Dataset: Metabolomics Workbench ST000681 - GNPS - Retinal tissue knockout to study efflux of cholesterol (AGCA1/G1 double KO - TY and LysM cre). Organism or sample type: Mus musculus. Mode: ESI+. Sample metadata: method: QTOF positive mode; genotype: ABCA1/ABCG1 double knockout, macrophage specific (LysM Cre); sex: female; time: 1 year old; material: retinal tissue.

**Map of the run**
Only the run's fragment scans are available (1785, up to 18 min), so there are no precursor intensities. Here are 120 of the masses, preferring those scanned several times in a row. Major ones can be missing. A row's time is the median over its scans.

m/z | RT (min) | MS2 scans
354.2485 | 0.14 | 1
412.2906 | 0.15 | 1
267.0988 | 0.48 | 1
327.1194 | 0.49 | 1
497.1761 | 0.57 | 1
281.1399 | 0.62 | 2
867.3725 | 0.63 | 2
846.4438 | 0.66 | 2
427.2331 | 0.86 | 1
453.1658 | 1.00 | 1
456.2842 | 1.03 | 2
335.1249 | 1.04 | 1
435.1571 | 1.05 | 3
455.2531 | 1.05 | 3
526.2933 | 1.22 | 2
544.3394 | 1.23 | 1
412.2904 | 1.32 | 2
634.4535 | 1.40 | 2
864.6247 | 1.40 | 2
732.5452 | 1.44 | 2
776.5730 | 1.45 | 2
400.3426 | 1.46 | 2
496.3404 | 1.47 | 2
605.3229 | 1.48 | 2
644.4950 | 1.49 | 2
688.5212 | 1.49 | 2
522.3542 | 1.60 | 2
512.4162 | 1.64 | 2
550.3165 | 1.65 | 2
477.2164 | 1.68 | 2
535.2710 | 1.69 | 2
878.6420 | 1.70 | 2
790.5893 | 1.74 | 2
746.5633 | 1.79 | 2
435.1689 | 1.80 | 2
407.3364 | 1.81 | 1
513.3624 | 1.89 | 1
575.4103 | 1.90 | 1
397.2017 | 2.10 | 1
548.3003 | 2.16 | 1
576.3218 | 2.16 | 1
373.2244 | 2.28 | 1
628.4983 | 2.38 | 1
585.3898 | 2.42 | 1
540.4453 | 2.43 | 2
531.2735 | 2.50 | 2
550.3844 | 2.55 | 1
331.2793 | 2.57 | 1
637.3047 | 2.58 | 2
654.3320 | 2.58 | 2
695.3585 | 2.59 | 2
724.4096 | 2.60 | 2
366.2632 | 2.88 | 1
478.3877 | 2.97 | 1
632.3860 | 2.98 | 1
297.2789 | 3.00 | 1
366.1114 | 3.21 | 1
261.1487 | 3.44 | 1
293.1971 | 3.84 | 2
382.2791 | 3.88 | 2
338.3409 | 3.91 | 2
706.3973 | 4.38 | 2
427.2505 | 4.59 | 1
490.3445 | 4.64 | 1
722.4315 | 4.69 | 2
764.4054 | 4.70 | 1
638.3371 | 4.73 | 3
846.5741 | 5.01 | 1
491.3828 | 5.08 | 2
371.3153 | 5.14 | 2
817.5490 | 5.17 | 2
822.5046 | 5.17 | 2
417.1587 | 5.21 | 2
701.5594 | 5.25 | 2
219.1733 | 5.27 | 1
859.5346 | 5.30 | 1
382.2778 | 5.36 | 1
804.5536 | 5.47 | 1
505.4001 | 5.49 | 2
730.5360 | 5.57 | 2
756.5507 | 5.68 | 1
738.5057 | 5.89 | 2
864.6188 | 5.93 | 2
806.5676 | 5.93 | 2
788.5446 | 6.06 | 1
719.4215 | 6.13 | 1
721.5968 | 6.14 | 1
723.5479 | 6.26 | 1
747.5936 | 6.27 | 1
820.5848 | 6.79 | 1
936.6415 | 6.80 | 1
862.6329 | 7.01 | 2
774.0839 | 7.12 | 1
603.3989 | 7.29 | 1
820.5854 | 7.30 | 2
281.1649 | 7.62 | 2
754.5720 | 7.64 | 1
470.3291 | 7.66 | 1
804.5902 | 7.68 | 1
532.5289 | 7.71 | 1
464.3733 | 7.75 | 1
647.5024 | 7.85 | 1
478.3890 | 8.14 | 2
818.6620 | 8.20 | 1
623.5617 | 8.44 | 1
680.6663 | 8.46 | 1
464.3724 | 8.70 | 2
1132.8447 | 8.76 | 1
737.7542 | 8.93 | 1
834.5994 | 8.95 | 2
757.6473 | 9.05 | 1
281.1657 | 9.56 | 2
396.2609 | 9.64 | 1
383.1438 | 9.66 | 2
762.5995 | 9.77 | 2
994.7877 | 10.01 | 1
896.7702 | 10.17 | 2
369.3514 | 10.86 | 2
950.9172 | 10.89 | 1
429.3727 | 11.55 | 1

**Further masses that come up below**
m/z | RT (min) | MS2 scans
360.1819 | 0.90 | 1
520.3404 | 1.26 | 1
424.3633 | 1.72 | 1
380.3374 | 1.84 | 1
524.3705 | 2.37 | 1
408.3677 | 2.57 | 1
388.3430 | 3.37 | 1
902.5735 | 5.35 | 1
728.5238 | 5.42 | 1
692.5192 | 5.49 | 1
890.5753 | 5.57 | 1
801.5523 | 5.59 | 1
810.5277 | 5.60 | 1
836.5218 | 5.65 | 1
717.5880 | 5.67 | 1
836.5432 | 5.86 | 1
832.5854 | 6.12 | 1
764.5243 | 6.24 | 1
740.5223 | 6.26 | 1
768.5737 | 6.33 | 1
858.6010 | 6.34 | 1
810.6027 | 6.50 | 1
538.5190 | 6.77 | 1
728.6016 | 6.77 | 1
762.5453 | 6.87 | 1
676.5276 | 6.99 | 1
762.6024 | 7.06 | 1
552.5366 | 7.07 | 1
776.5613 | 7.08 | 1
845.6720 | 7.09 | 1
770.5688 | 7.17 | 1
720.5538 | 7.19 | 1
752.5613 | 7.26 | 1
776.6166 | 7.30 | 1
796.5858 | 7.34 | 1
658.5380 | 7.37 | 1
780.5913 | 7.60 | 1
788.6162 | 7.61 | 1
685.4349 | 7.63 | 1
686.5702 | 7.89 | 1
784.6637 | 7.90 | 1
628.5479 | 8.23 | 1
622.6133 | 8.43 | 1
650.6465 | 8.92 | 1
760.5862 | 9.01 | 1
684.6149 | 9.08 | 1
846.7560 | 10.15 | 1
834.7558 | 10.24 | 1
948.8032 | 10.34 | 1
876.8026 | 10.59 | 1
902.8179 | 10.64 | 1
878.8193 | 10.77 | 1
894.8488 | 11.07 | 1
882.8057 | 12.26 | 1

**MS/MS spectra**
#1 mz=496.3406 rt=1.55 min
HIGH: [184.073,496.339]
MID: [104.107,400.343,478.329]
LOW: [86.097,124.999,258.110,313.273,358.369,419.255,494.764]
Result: lysophosphatidylcholine; LPC 16:0; C24H50NO7P; [M+H]+. The spectrum gives chain length, not branching or attachment site.
Fragment ions: m/z 496.339 C24H51NO7P+ precursor; m/z 478.329 C24H49NO6P+ (H2O lost); m/z 400.343 C23H46NO4+ (CH5O3P lost); m/z 358.369 C22H48NO2+; m/z 313.273 C19H37O3+; m/z 184.073 C5H15NO4P+; m/z 124.999 C2H6O4P+; m/z 104.107 C5H14NO+

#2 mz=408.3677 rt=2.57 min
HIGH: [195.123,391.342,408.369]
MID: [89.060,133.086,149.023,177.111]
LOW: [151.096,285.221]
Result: Tentatively 2-[2-[2-(2-tetradecoxyethoxy)ethoxy]ethoxy]ethanol, CCCCCCCCCCCCCCOCCOCCOCCOCCO or a related isomer (C22H46O5, [M+NH4]+). (p = 0.51). Class: Organooxygen compounds.
Fragment ions: m/z 408.369 C22H50NO5+ precursor; m/z 391.342 C22H47O5+ (NH3 lost); m/z 195.123 C8H19O5+

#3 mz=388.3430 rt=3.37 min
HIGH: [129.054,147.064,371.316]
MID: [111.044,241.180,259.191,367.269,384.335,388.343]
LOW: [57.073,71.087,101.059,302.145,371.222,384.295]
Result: [M+NH4]+ of C22H42O4; probably Di(2-ethylhexyl) adipate, CCCCC(CC)COC(=O)CCCCC(=O)OCC(CC)CCCC or a near isomer. (p = 0.72).
Chance of each structure for C22H42O4 [M+NH4]+: Di(2-ethylhexyl) adipate, CCCCC(CC)COC(=O)CCCCC(=O)OCC(CC)CCCC 42%; Dioctyl adipate, CCCCCCCCOC(=O)CCCCC(=O)OCCCCCCCC 7%; none of these 51%
Fragment ions: m/z 388.343 C22H46NO4+ precursor; m/z 371.316 C22H43O4+ (NH3 lost); m/z 259.191 C14H27O4+; m/z 147.064 C6H11O4+; m/z 129.054 C6H9O3+; m/z 111.044 C6H7O2+

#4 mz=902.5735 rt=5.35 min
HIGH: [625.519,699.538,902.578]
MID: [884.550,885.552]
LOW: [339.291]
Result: Fragments are those of a phosphatidylinositol. Mass fits PI 38:5, C47H81O13P, as [M+NH4]+. Sum composition; the individual chains are not resolved.
Fragment ions: m/z 902.578 C47H85NO13P+ precursor; m/z 885.552 C47H82O13P+ (NH3 lost); m/z 699.538 C40H75O9+; m/z 339.291 C21H39O3+

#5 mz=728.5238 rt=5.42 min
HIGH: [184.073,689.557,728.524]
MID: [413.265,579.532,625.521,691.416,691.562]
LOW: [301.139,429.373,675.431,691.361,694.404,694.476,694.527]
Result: Fragments are those of a phosphatidylcholine. Mass fits PC 32:3, C40H74NO8P, as [M+H]+.
Fragment ions: m/z 728.524 C40H75NO8P+ precursor; m/z 579.532 C37H71O4+; m/z 413.265 C19H42O7P+; m/z 301.139 C11H26O7P+; m/z 184.073 C5H15NO4P+

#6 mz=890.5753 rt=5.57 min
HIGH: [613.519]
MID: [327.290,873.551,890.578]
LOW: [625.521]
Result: phosphatidylinositol; PI 37:4; C46H81O13P; [M+NH4]+.
Fragment ions: m/z 890.578 C46H85NO13P+ precursor; m/z 873.551 C46H82O13P+ (NH3 lost); m/z 613.519 C40H69O4+; m/z 327.290 C20H39O3+

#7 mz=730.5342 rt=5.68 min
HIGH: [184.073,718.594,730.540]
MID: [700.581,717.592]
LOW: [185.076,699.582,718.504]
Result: Level 3: PC 32:2 | C40H76NO8P | [M+H]+.
Fragment ions: m/z 730.540 C40H77NO8P+ precursor; m/z 184.073 C5H15NO4P+

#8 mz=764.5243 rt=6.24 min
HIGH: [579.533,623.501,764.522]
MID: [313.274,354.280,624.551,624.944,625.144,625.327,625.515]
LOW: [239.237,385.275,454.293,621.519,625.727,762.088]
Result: [M+H]+ of PE 38:6, C43H74NO8P (rule-based lipid annotation).
Fragment ions: m/z 764.522 C43H75NO8P+ precursor; m/z 625.515 C41H69O4+; m/z 623.501 C41H67O4+; m/z 621.519 C42H69O3+; m/z 579.533 C37H71O4+; m/z 385.275 C25H37O3+; m/z 354.280 C24H36NO+; m/z 313.274 C19H37O3+

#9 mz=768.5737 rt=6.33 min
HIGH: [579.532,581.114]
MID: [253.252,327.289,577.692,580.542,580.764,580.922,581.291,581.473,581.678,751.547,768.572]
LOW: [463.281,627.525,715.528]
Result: Fragments are those of a phosphatidylglycerol (or its isomer BMP). Mass fits PG 34:0, C40H79O10P, as [M+NH4]+.
Fragment ions: m/z 768.572 C40H83NO10P+ precursor; m/z 751.547 C40H80O10P+ (NH3 lost); m/z 579.532 C37H71O4+; m/z 327.289 C20H39O3+; m/z 253.252 C17H33O+

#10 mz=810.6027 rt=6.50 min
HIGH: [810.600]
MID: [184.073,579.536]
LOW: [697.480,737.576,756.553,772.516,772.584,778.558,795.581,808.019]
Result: Level 3: PC 38:4 | C46H84NO8P | [M+H]+.
Fragment ions: m/z 810.600 C46H85NO8P+ precursor; m/z 795.581 C45H82NO8P+•; m/z 772.584 C43H83NO8P+ (C3H2 lost); m/z 756.553 C42H79NO8P+ (C4H6 lost); m/z 579.536 C37H71O4+; m/z 184.073 C5H15NO4P+

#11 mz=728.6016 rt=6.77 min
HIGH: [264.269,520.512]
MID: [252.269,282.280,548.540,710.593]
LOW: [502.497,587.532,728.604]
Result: HexCer 18:1;O2/18:0, C42H81NO8, [M+H]+; hexosylceramide by its class-specific fragments.
Fragment ions: m/z 728.604 C42H82NO8+ precursor; m/z 710.593 C42H80NO7+ (H2O lost); m/z 548.540 C36H70NO2+; m/z 520.512 C34H66NO2+; m/z 282.280 C18H36NO+; m/z 264.269 C18H34N+; m/z 252.269 C17H34N+

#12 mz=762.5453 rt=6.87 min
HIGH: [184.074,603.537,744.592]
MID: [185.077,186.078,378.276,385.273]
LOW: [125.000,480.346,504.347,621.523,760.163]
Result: Lipid: PC O-36:7 (C44H76NO7P, [M+H]+). Sum composition; the individual chains are not resolved.
Fragment ions: m/z 621.523 C42H69O3+; m/z 504.347 C26H51NO6P+; m/z 378.276 C19H41NO4P+; m/z 184.074 C5H15NO4P+

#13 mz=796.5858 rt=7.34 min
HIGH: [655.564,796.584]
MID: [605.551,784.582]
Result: [M+H]+ of PE 40:4, C45H82NO8P (rule-based lipid annotation).
Fragment ions: m/z 796.584 C45H83NO8P+ precursor; m/z 655.564 C43H75O4+; m/z 605.551 C39H73O4+

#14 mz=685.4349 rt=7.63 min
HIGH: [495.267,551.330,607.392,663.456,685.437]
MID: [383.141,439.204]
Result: Tentatively Tris(2,4-di-tert-butylphenyl)phosphate, CC(C)(C)c1ccc(OP(=O)(Oc2ccc(C(C)(C)C)cc2C(C)(C)C)Oc2ccc(C(C)(C)C)cc2C(C)(C)C)c(C(C)(C)C)c1 (C42H63O4P, [M+Na]+). (p = 0.63). Class: Organic phosphoric acids and derivatives.
Chance of each structure for C42H63O4P [M+Na]+: Tris(2,4-di-tert-butylphenyl)phosphate, CC(C)(C)c1ccc(OP(=O)(Oc2ccc(C(C)(C)C)cc2C(C)(C)C)Oc2ccc(C(C)(C)C)cc2C(C)(C)C)c(C(C)(C)C)c1 63%; tris(3,5-ditert-butylphenyl) phosphate, CC(C)(C)c1cc(OP(=O)(Oc2cc(C(C)(C)C)cc(C(C)(C)C)c2)Oc2cc(C(C)(C)C)cc(C(C)(C)C)c2)cc(C(C)(C)C)c1 5%; none of these 32%
Fragment ions: m/z 685.437 C42H63NaO4P+ precursor; m/z 607.392 C38H56O4P+ (C4H7Na lost); m/z 551.330 C34H48O4P+; m/z 495.267 C30H40O4P+; m/z 439.204 C26H32O4P+; m/z 383.141 C22H24O4P+

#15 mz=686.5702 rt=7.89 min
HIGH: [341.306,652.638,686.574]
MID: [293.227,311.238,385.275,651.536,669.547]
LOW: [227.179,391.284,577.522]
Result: Fragments are those of a diacylglycerol. Mass fits DG 18:0_22:6, C43H72O5, as [M+NH4]+.
Fragment ions: m/z 686.574 C43H76NO5+ precursor; m/z 669.547 C43H73O5+ (NH3 lost); m/z 651.536 C43H71O4+ (H2O + NH3 lost); m/z 385.275 C25H37O3+; m/z 341.306 C21H41O3+; m/z 311.238 C22H31O+; m/z 293.227 C22H29+

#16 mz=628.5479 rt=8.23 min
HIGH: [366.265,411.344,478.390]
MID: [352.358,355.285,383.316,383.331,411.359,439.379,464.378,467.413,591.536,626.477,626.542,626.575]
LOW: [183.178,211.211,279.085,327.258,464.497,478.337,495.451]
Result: [M+NH4]+ of TG 34:0, C37H70O6 (rule-based lipid annotation).
Fragment ions: m/z 439.379 C27H51O4+; m/z 411.344 C25H47O4+; m/z 383.316 C23H43O4+; m/z 355.285 C21H39O4+; m/z 352.358 C23H46NO+

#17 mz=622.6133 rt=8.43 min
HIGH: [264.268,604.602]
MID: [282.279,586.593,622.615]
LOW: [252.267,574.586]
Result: [M+H]+ of Cer 18:1;O2/22:0, C40H79NO3 (rule-based lipid annotation). Double-bond positions are not determined.
Fragment ions: m/z 622.615 C40H80NO3+ precursor; m/z 604.602 C40H78NO2+ (H2O lost); m/z 586.593 C40H76NO+ (2 H2O lost); m/z 282.279 C18H36NO+; m/z 264.268 C18H34N+

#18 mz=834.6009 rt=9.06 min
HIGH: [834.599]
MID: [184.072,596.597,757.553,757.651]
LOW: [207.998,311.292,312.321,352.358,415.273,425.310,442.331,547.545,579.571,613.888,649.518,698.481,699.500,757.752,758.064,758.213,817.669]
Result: PC 40:6, C48H84NO8P, [M+H]+; phosphatidylcholine by its class-specific fragments.
Fragment ions: m/z 834.599 C48H85NO8P+ precursor; m/z 757.553 C46H78O6P+ (C2H7NO2 lost); m/z 596.597 C38H78NO3+; m/z 579.571 C38H75O3+; m/z 184.072 C5H15NO4P+

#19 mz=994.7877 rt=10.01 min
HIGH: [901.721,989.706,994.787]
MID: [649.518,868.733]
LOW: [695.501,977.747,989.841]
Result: Lipid: TG 62:13 (C65H100O6, [M+NH4]+).
Fragment ions: m/z 994.787 C65H104NO6+ precursor; m/z 901.721 C59H97O6+ (C6H7N lost); m/z 649.518 C43H69O4+

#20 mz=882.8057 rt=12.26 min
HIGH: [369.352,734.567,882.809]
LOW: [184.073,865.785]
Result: A weak lead: CE 34:6, C61H100O2, [M+NH4]+. (p = 0.61).
Fragment ions: m/z 882.809 C61H104NO2+ precursor; m/z 369.352 C27H45+

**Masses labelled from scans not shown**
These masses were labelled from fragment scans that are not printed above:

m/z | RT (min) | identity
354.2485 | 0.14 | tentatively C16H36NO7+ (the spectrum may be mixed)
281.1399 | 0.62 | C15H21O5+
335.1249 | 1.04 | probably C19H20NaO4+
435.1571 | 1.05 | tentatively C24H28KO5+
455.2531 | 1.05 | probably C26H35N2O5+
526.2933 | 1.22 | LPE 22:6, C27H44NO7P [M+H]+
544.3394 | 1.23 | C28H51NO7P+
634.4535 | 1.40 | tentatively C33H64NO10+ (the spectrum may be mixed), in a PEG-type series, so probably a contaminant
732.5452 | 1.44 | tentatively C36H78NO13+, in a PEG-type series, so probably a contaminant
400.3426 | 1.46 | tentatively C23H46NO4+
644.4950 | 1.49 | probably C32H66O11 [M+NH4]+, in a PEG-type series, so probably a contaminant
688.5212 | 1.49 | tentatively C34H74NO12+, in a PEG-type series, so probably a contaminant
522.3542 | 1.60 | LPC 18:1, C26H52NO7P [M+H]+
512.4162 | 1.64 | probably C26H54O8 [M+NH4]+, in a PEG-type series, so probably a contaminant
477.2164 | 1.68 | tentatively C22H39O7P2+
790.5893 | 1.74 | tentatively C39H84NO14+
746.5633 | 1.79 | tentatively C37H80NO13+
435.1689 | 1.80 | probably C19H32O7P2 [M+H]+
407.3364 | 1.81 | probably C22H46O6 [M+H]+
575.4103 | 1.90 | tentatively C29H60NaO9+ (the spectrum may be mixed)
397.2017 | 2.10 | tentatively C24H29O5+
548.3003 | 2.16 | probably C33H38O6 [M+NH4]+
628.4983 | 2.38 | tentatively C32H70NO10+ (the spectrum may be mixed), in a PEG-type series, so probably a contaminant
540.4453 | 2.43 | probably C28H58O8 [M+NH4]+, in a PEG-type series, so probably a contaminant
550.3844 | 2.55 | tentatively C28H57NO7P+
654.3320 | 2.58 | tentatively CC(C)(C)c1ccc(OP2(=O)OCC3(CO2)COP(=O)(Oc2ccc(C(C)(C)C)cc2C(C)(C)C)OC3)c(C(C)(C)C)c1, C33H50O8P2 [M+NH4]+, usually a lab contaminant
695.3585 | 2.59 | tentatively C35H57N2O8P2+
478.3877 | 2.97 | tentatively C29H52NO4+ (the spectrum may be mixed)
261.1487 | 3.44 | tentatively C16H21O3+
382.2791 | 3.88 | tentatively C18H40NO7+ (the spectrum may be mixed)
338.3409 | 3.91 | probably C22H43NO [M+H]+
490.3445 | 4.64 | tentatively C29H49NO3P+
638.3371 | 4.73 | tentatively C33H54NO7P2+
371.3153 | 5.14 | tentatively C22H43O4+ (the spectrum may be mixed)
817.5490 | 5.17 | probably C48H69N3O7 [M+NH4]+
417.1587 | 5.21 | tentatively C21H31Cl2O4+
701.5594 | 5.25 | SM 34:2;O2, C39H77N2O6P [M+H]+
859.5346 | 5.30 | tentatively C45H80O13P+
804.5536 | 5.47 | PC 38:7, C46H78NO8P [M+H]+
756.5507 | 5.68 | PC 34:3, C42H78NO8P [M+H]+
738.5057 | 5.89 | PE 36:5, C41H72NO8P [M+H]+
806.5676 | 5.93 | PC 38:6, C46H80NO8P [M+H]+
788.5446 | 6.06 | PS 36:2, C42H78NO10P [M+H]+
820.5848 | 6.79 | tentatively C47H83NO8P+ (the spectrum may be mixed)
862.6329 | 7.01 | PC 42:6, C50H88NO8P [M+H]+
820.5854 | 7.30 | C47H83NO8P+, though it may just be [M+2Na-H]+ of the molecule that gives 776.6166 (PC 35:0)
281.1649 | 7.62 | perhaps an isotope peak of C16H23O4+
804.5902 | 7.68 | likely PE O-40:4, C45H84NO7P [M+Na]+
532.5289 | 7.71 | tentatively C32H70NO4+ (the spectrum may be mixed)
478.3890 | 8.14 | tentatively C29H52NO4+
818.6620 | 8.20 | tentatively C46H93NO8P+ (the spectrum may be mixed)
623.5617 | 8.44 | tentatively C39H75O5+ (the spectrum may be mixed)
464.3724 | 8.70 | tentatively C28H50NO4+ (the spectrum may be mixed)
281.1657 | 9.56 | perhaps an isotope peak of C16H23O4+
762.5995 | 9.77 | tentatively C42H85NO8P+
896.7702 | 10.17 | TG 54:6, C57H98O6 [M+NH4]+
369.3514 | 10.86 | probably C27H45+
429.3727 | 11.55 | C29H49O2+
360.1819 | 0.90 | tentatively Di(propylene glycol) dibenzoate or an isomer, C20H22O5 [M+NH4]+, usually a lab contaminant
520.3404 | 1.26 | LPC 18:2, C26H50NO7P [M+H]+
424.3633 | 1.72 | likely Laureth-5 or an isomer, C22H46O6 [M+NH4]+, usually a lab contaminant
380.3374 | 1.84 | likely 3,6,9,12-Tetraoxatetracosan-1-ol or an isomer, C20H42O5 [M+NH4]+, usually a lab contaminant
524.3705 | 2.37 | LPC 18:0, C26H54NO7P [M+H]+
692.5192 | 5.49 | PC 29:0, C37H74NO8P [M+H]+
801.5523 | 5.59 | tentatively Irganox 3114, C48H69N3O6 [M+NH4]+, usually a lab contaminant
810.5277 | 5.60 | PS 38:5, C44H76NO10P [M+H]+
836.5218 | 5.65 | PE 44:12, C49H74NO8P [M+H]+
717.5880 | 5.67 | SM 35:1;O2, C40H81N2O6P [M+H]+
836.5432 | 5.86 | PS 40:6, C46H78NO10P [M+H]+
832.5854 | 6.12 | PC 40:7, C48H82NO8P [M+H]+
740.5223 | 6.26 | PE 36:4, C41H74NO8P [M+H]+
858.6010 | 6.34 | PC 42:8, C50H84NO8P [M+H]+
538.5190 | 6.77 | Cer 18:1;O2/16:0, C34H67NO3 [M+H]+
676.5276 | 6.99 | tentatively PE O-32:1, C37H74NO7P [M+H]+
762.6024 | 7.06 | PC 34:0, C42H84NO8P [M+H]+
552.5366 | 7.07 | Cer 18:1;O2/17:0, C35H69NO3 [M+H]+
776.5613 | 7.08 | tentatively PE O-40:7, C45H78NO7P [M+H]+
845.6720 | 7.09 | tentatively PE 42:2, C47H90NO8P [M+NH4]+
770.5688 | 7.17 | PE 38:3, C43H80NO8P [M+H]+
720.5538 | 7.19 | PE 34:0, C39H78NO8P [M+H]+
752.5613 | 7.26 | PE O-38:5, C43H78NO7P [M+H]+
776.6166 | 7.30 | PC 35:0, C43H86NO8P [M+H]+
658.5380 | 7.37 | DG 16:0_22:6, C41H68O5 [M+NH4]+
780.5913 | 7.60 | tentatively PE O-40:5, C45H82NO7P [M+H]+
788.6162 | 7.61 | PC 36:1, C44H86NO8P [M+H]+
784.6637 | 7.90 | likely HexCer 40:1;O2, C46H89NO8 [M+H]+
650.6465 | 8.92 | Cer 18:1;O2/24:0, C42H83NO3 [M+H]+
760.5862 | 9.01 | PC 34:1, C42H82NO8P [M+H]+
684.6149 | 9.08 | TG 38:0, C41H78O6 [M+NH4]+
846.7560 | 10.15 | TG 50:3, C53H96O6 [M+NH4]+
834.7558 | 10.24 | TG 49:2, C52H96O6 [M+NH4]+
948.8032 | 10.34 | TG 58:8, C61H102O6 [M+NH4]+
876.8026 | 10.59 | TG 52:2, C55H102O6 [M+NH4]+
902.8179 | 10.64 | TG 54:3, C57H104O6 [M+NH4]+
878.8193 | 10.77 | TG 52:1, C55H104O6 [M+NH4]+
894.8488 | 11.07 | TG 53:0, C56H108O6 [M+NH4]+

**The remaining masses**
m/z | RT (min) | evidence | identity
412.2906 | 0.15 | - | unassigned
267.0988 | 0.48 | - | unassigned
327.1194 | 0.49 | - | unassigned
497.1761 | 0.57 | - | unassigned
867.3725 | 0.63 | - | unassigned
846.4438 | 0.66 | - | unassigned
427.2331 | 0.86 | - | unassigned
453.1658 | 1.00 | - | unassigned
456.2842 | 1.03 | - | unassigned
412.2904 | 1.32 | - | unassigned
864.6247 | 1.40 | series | likely a PEG-type polymer or detergent, one of a series 44.026 Da apart in neutral mass
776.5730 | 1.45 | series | likely a PEG-type polymer or detergent, one of a series 44.026 Da apart in neutral mass
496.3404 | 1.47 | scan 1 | LPC 16:0, C24H50NO7P [M+H]+
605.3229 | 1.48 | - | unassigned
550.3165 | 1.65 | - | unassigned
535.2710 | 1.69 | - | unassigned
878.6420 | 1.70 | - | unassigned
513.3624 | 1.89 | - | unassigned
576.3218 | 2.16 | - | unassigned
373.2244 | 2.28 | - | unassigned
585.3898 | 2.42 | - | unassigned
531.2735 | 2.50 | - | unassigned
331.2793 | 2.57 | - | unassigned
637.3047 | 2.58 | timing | probably [M+H]+ of the molecule that gives 654.3320 (C33H50O8P2), usually a lab contaminant
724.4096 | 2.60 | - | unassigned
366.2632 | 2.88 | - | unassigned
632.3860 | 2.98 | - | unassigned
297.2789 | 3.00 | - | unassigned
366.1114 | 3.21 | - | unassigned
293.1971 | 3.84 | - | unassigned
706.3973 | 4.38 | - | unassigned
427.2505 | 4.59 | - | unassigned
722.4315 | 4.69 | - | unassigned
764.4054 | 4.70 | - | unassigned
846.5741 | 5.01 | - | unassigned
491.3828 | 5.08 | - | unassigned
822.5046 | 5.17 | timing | probably [M+Na]+ of the molecule that gives 817.5490 (C48H69N3O7)
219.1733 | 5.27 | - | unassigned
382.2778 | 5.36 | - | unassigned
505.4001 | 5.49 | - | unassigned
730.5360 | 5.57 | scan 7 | PC 32:2, C40H76NO8P [M+H]+
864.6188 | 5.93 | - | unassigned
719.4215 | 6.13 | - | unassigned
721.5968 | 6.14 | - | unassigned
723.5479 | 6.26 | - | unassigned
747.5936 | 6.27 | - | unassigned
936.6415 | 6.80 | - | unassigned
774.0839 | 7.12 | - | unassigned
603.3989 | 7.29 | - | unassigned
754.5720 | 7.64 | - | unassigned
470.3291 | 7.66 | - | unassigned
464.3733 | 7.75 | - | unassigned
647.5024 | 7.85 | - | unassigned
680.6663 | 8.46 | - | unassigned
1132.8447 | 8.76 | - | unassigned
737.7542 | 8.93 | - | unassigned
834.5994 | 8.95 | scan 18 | PC 40:6, C48H84NO8P [M+H]+
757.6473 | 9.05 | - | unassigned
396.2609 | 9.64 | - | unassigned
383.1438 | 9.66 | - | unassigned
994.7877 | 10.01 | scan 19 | TG 62:13, C65H100O6 [M+NH4]+
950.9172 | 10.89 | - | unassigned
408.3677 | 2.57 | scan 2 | tentatively 2-[2-[2-(2-tetradecoxyethoxy)ethoxy]ethoxy]ethanol or an isomer, C22H46O5 [M+NH4]+, usually a lab contaminant
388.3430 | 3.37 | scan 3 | likely Di(2-ethylhexyl) adipate or an isomer, C22H42O4 [M+NH4]+, usually a lab contaminant
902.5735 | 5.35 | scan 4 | PI 38:5, C47H81O13P [M+NH4]+
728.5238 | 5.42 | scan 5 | PC 32:3, C40H74NO8P [M+H]+
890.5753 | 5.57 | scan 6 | PI 37:4, C46H81O13P [M+NH4]+
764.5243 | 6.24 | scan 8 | PE 38:6, C43H74NO8P [M+H]+
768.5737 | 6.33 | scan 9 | PG 34:0 or its isomer BMP, C40H79O10P [M+NH4]+
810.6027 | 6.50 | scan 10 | PC 38:4, C46H84NO8P [M+H]+
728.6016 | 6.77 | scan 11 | HexCer 18:1;O2/18:0, C42H81NO8 [M+H]+
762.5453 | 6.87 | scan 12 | PC O-36:7, C44H76NO7P [M+H]+
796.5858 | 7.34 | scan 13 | PE 40:4, C45H82NO8P [M+H]+
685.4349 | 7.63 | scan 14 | tentatively Tris(2,4-di-tert-butylphenyl)phosphate, C42H63O4P [M+Na]+, usually a lab contaminant
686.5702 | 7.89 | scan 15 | DG 18:0_22:6, C43H72O5 [M+NH4]+
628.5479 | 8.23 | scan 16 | TG 34:0, C37H70O6 [M+NH4]+
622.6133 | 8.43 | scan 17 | Cer 18:1;O2/22:0, C40H79NO3 [M+H]+
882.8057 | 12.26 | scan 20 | tentatively CE 34:6, C61H100O2 [M+NH4]+

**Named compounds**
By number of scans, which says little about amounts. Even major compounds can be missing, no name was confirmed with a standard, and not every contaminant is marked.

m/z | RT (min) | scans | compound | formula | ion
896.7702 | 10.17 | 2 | TG 54:6 | C57H98O6 | [M+NH4]+
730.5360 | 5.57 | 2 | PC 32:2 | C40H76NO8P | [M+H]+
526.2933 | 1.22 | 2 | LPE 22:6 | C27H44NO7P | [M+H]+
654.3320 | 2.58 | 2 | tentatively CC(C)(C)c1ccc(OP2(=O)OCC3(CO2)COP(=O)(Oc2ccc(C(C)(C)C)cc2C(C)(C)C)OC3)c(C(C)(C)C)c1, usually a lab contaminant | C33H50O8P2 | [M+NH4]+
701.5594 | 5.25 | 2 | SM 34:2;O2 | C39H77N2O6P | [M+H]+
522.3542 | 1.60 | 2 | LPC 18:1 | C26H52NO7P | [M+H]+
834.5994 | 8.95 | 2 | PC 40:6 | C48H84NO8P | [M+H]+
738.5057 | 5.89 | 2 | PE 36:5 | C41H72NO8P | [M+H]+
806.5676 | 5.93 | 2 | PC 38:6 | C46H80NO8P | [M+H]+
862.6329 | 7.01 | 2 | PC 42:6 | C50H88NO8P | [M+H]+
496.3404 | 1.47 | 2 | LPC 16:0 | C24H50NO7P | [M+H]+
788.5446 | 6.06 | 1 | PS 36:2 | C42H78NO10P | [M+H]+
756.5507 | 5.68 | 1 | PC 34:3 | C42H78NO8P | [M+H]+
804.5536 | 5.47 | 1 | PC 38:7 | C46H78NO8P | [M+H]+
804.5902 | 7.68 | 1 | likely PE O-40:4 | C45H84NO7P | [M+Na]+
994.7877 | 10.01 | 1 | TG 62:13 | C65H100O6 | [M+NH4]+
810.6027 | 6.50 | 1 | PC 38:4 | C46H84NO8P | [M+H]+
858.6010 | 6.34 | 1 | PC 42:8 | C50H84NO8P | [M+H]+
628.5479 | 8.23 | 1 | TG 34:0 | C37H70O6 | [M+NH4]+
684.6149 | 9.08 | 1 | TG 38:0 | C41H78O6 | [M+NH4]+
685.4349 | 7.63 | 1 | tentatively Tris(2,4-di-tert-butylphenyl)phosphate, usually a lab contaminant | C42H63O4P | [M+Na]+
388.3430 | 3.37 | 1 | likely Di(2-ethylhexyl) adipate or an isomer, usually a lab contaminant | C22H42O4 | [M+NH4]+
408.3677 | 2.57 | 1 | tentatively 2-[2-[2-(2-tetradecoxyethoxy)ethoxy]ethoxy]ethanol or an isomer, usually a lab contaminant | C22H46O5 | [M+NH4]+
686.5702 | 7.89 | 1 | DG 18:0_22:6 | C43H72O5 | [M+NH4]+
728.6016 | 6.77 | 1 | HexCer 18:1;O2/18:0 | C42H81NO8 | [M+H]+
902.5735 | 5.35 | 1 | PI 38:5 | C47H81O13P | [M+NH4]+
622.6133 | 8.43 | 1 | Cer 18:1;O2/22:0 | C40H79NO3 | [M+H]+
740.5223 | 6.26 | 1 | PE 36:4 | C41H74NO8P | [M+H]+
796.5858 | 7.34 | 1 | PE 40:4 | C45H82NO8P | [M+H]+
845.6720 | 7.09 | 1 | tentatively PE 42:2 | C47H90NO8P | [M+NH4]+
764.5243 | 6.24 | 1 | PE 38:6 | C43H74NO8P | [M+H]+
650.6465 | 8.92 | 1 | Cer 18:1;O2/24:0 | C42H83NO3 | [M+H]+
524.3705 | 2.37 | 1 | LPC 18:0 | C26H54NO7P | [M+H]+
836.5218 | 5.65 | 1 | PE 44:12 | C49H74NO8P | [M+H]+
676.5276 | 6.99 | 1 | tentatively PE O-32:1 | C37H74NO7P | [M+H]+
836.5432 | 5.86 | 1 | PS 40:6 | C46H78NO10P | [M+H]+
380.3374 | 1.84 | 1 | likely 3,6,9,12-Tetraoxatetracosan-1-ol or an isomer, usually a lab contaminant | C20H42O5 | [M+NH4]+
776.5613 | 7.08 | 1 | tentatively PE O-40:7 | C45H78NO7P | [M+H]+
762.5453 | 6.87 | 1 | PC O-36:7 | C44H76NO7P | [M+H]+
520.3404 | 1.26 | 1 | LPC 18:2 | C26H50NO7P | [M+H]+
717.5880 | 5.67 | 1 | SM 35:1;O2 | C40H81N2O6P | [M+H]+
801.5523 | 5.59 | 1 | tentatively Irganox 3114, usually a lab contaminant | C48H69N3O6 | [M+NH4]+
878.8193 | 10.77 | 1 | TG 52:1 | C55H104O6 | [M+NH4]+
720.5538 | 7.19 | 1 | PE 34:0 | C39H78NO8P | [M+H]+
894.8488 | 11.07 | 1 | TG 53:0 | C56H108O6 | [M+NH4]+
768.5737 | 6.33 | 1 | PG 34:0 or its isomer BMP | C40H79O10P | [M+NH4]+
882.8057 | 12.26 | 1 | tentatively CE 34:6 | C61H100O2 | [M+NH4]+
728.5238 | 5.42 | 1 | PC 32:3 | C40H74NO8P | [M+H]+
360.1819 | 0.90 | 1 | tentatively Di(propylene glycol) dibenzoate or an isomer, usually a lab contaminant | C20H22O5 | [M+NH4]+
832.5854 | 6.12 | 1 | PC 40:7 | C48H82NO8P | [M+H]+
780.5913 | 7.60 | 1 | tentatively PE O-40:5 | C45H82NO7P | [M+H]+
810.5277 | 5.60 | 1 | PS 38:5 | C44H76NO10P | [M+H]+
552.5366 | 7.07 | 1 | Cer 18:1;O2/17:0 | C35H69NO3 | [M+H]+
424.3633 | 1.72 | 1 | likely Laureth-5 or an isomer, usually a lab contaminant | C22H46O6 | [M+NH4]+
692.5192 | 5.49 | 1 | PC 29:0 | C37H74NO8P | [M+H]+
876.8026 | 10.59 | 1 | TG 52:2 | C55H102O6 | [M+NH4]+
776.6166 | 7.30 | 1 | PC 35:0 | C43H86NO8P | [M+H]+
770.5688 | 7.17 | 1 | PE 38:3 | C43H80NO8P | [M+H]+
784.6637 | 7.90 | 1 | likely HexCer 40:1;O2 | C46H89NO8 | [M+H]+
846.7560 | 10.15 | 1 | TG 50:3 | C53H96O6 | [M+NH4]+
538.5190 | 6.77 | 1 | Cer 18:1;O2/16:0 | C34H67NO3 | [M+H]+
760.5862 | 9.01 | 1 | PC 34:1 | C42H82NO8P | [M+H]+
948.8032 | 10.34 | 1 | TG 58:8 | C61H102O6 | [M+NH4]+
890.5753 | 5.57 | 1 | PI 37:4 | C46H81O13P | [M+NH4]+
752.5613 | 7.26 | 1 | PE O-38:5 | C43H78NO7P | [M+H]+
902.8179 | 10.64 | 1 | TG 54:3 | C57H104O6 | [M+NH4]+
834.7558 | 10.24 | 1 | TG 49:2 | C52H96O6 | [M+NH4]+
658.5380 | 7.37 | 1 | DG 16:0_22:6 | C41H68O5 | [M+NH4]+
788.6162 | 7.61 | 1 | PC 36:1 | C44H86NO8P | [M+H]+
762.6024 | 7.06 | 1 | PC 34:0 | C42H84NO8P | [M+H]+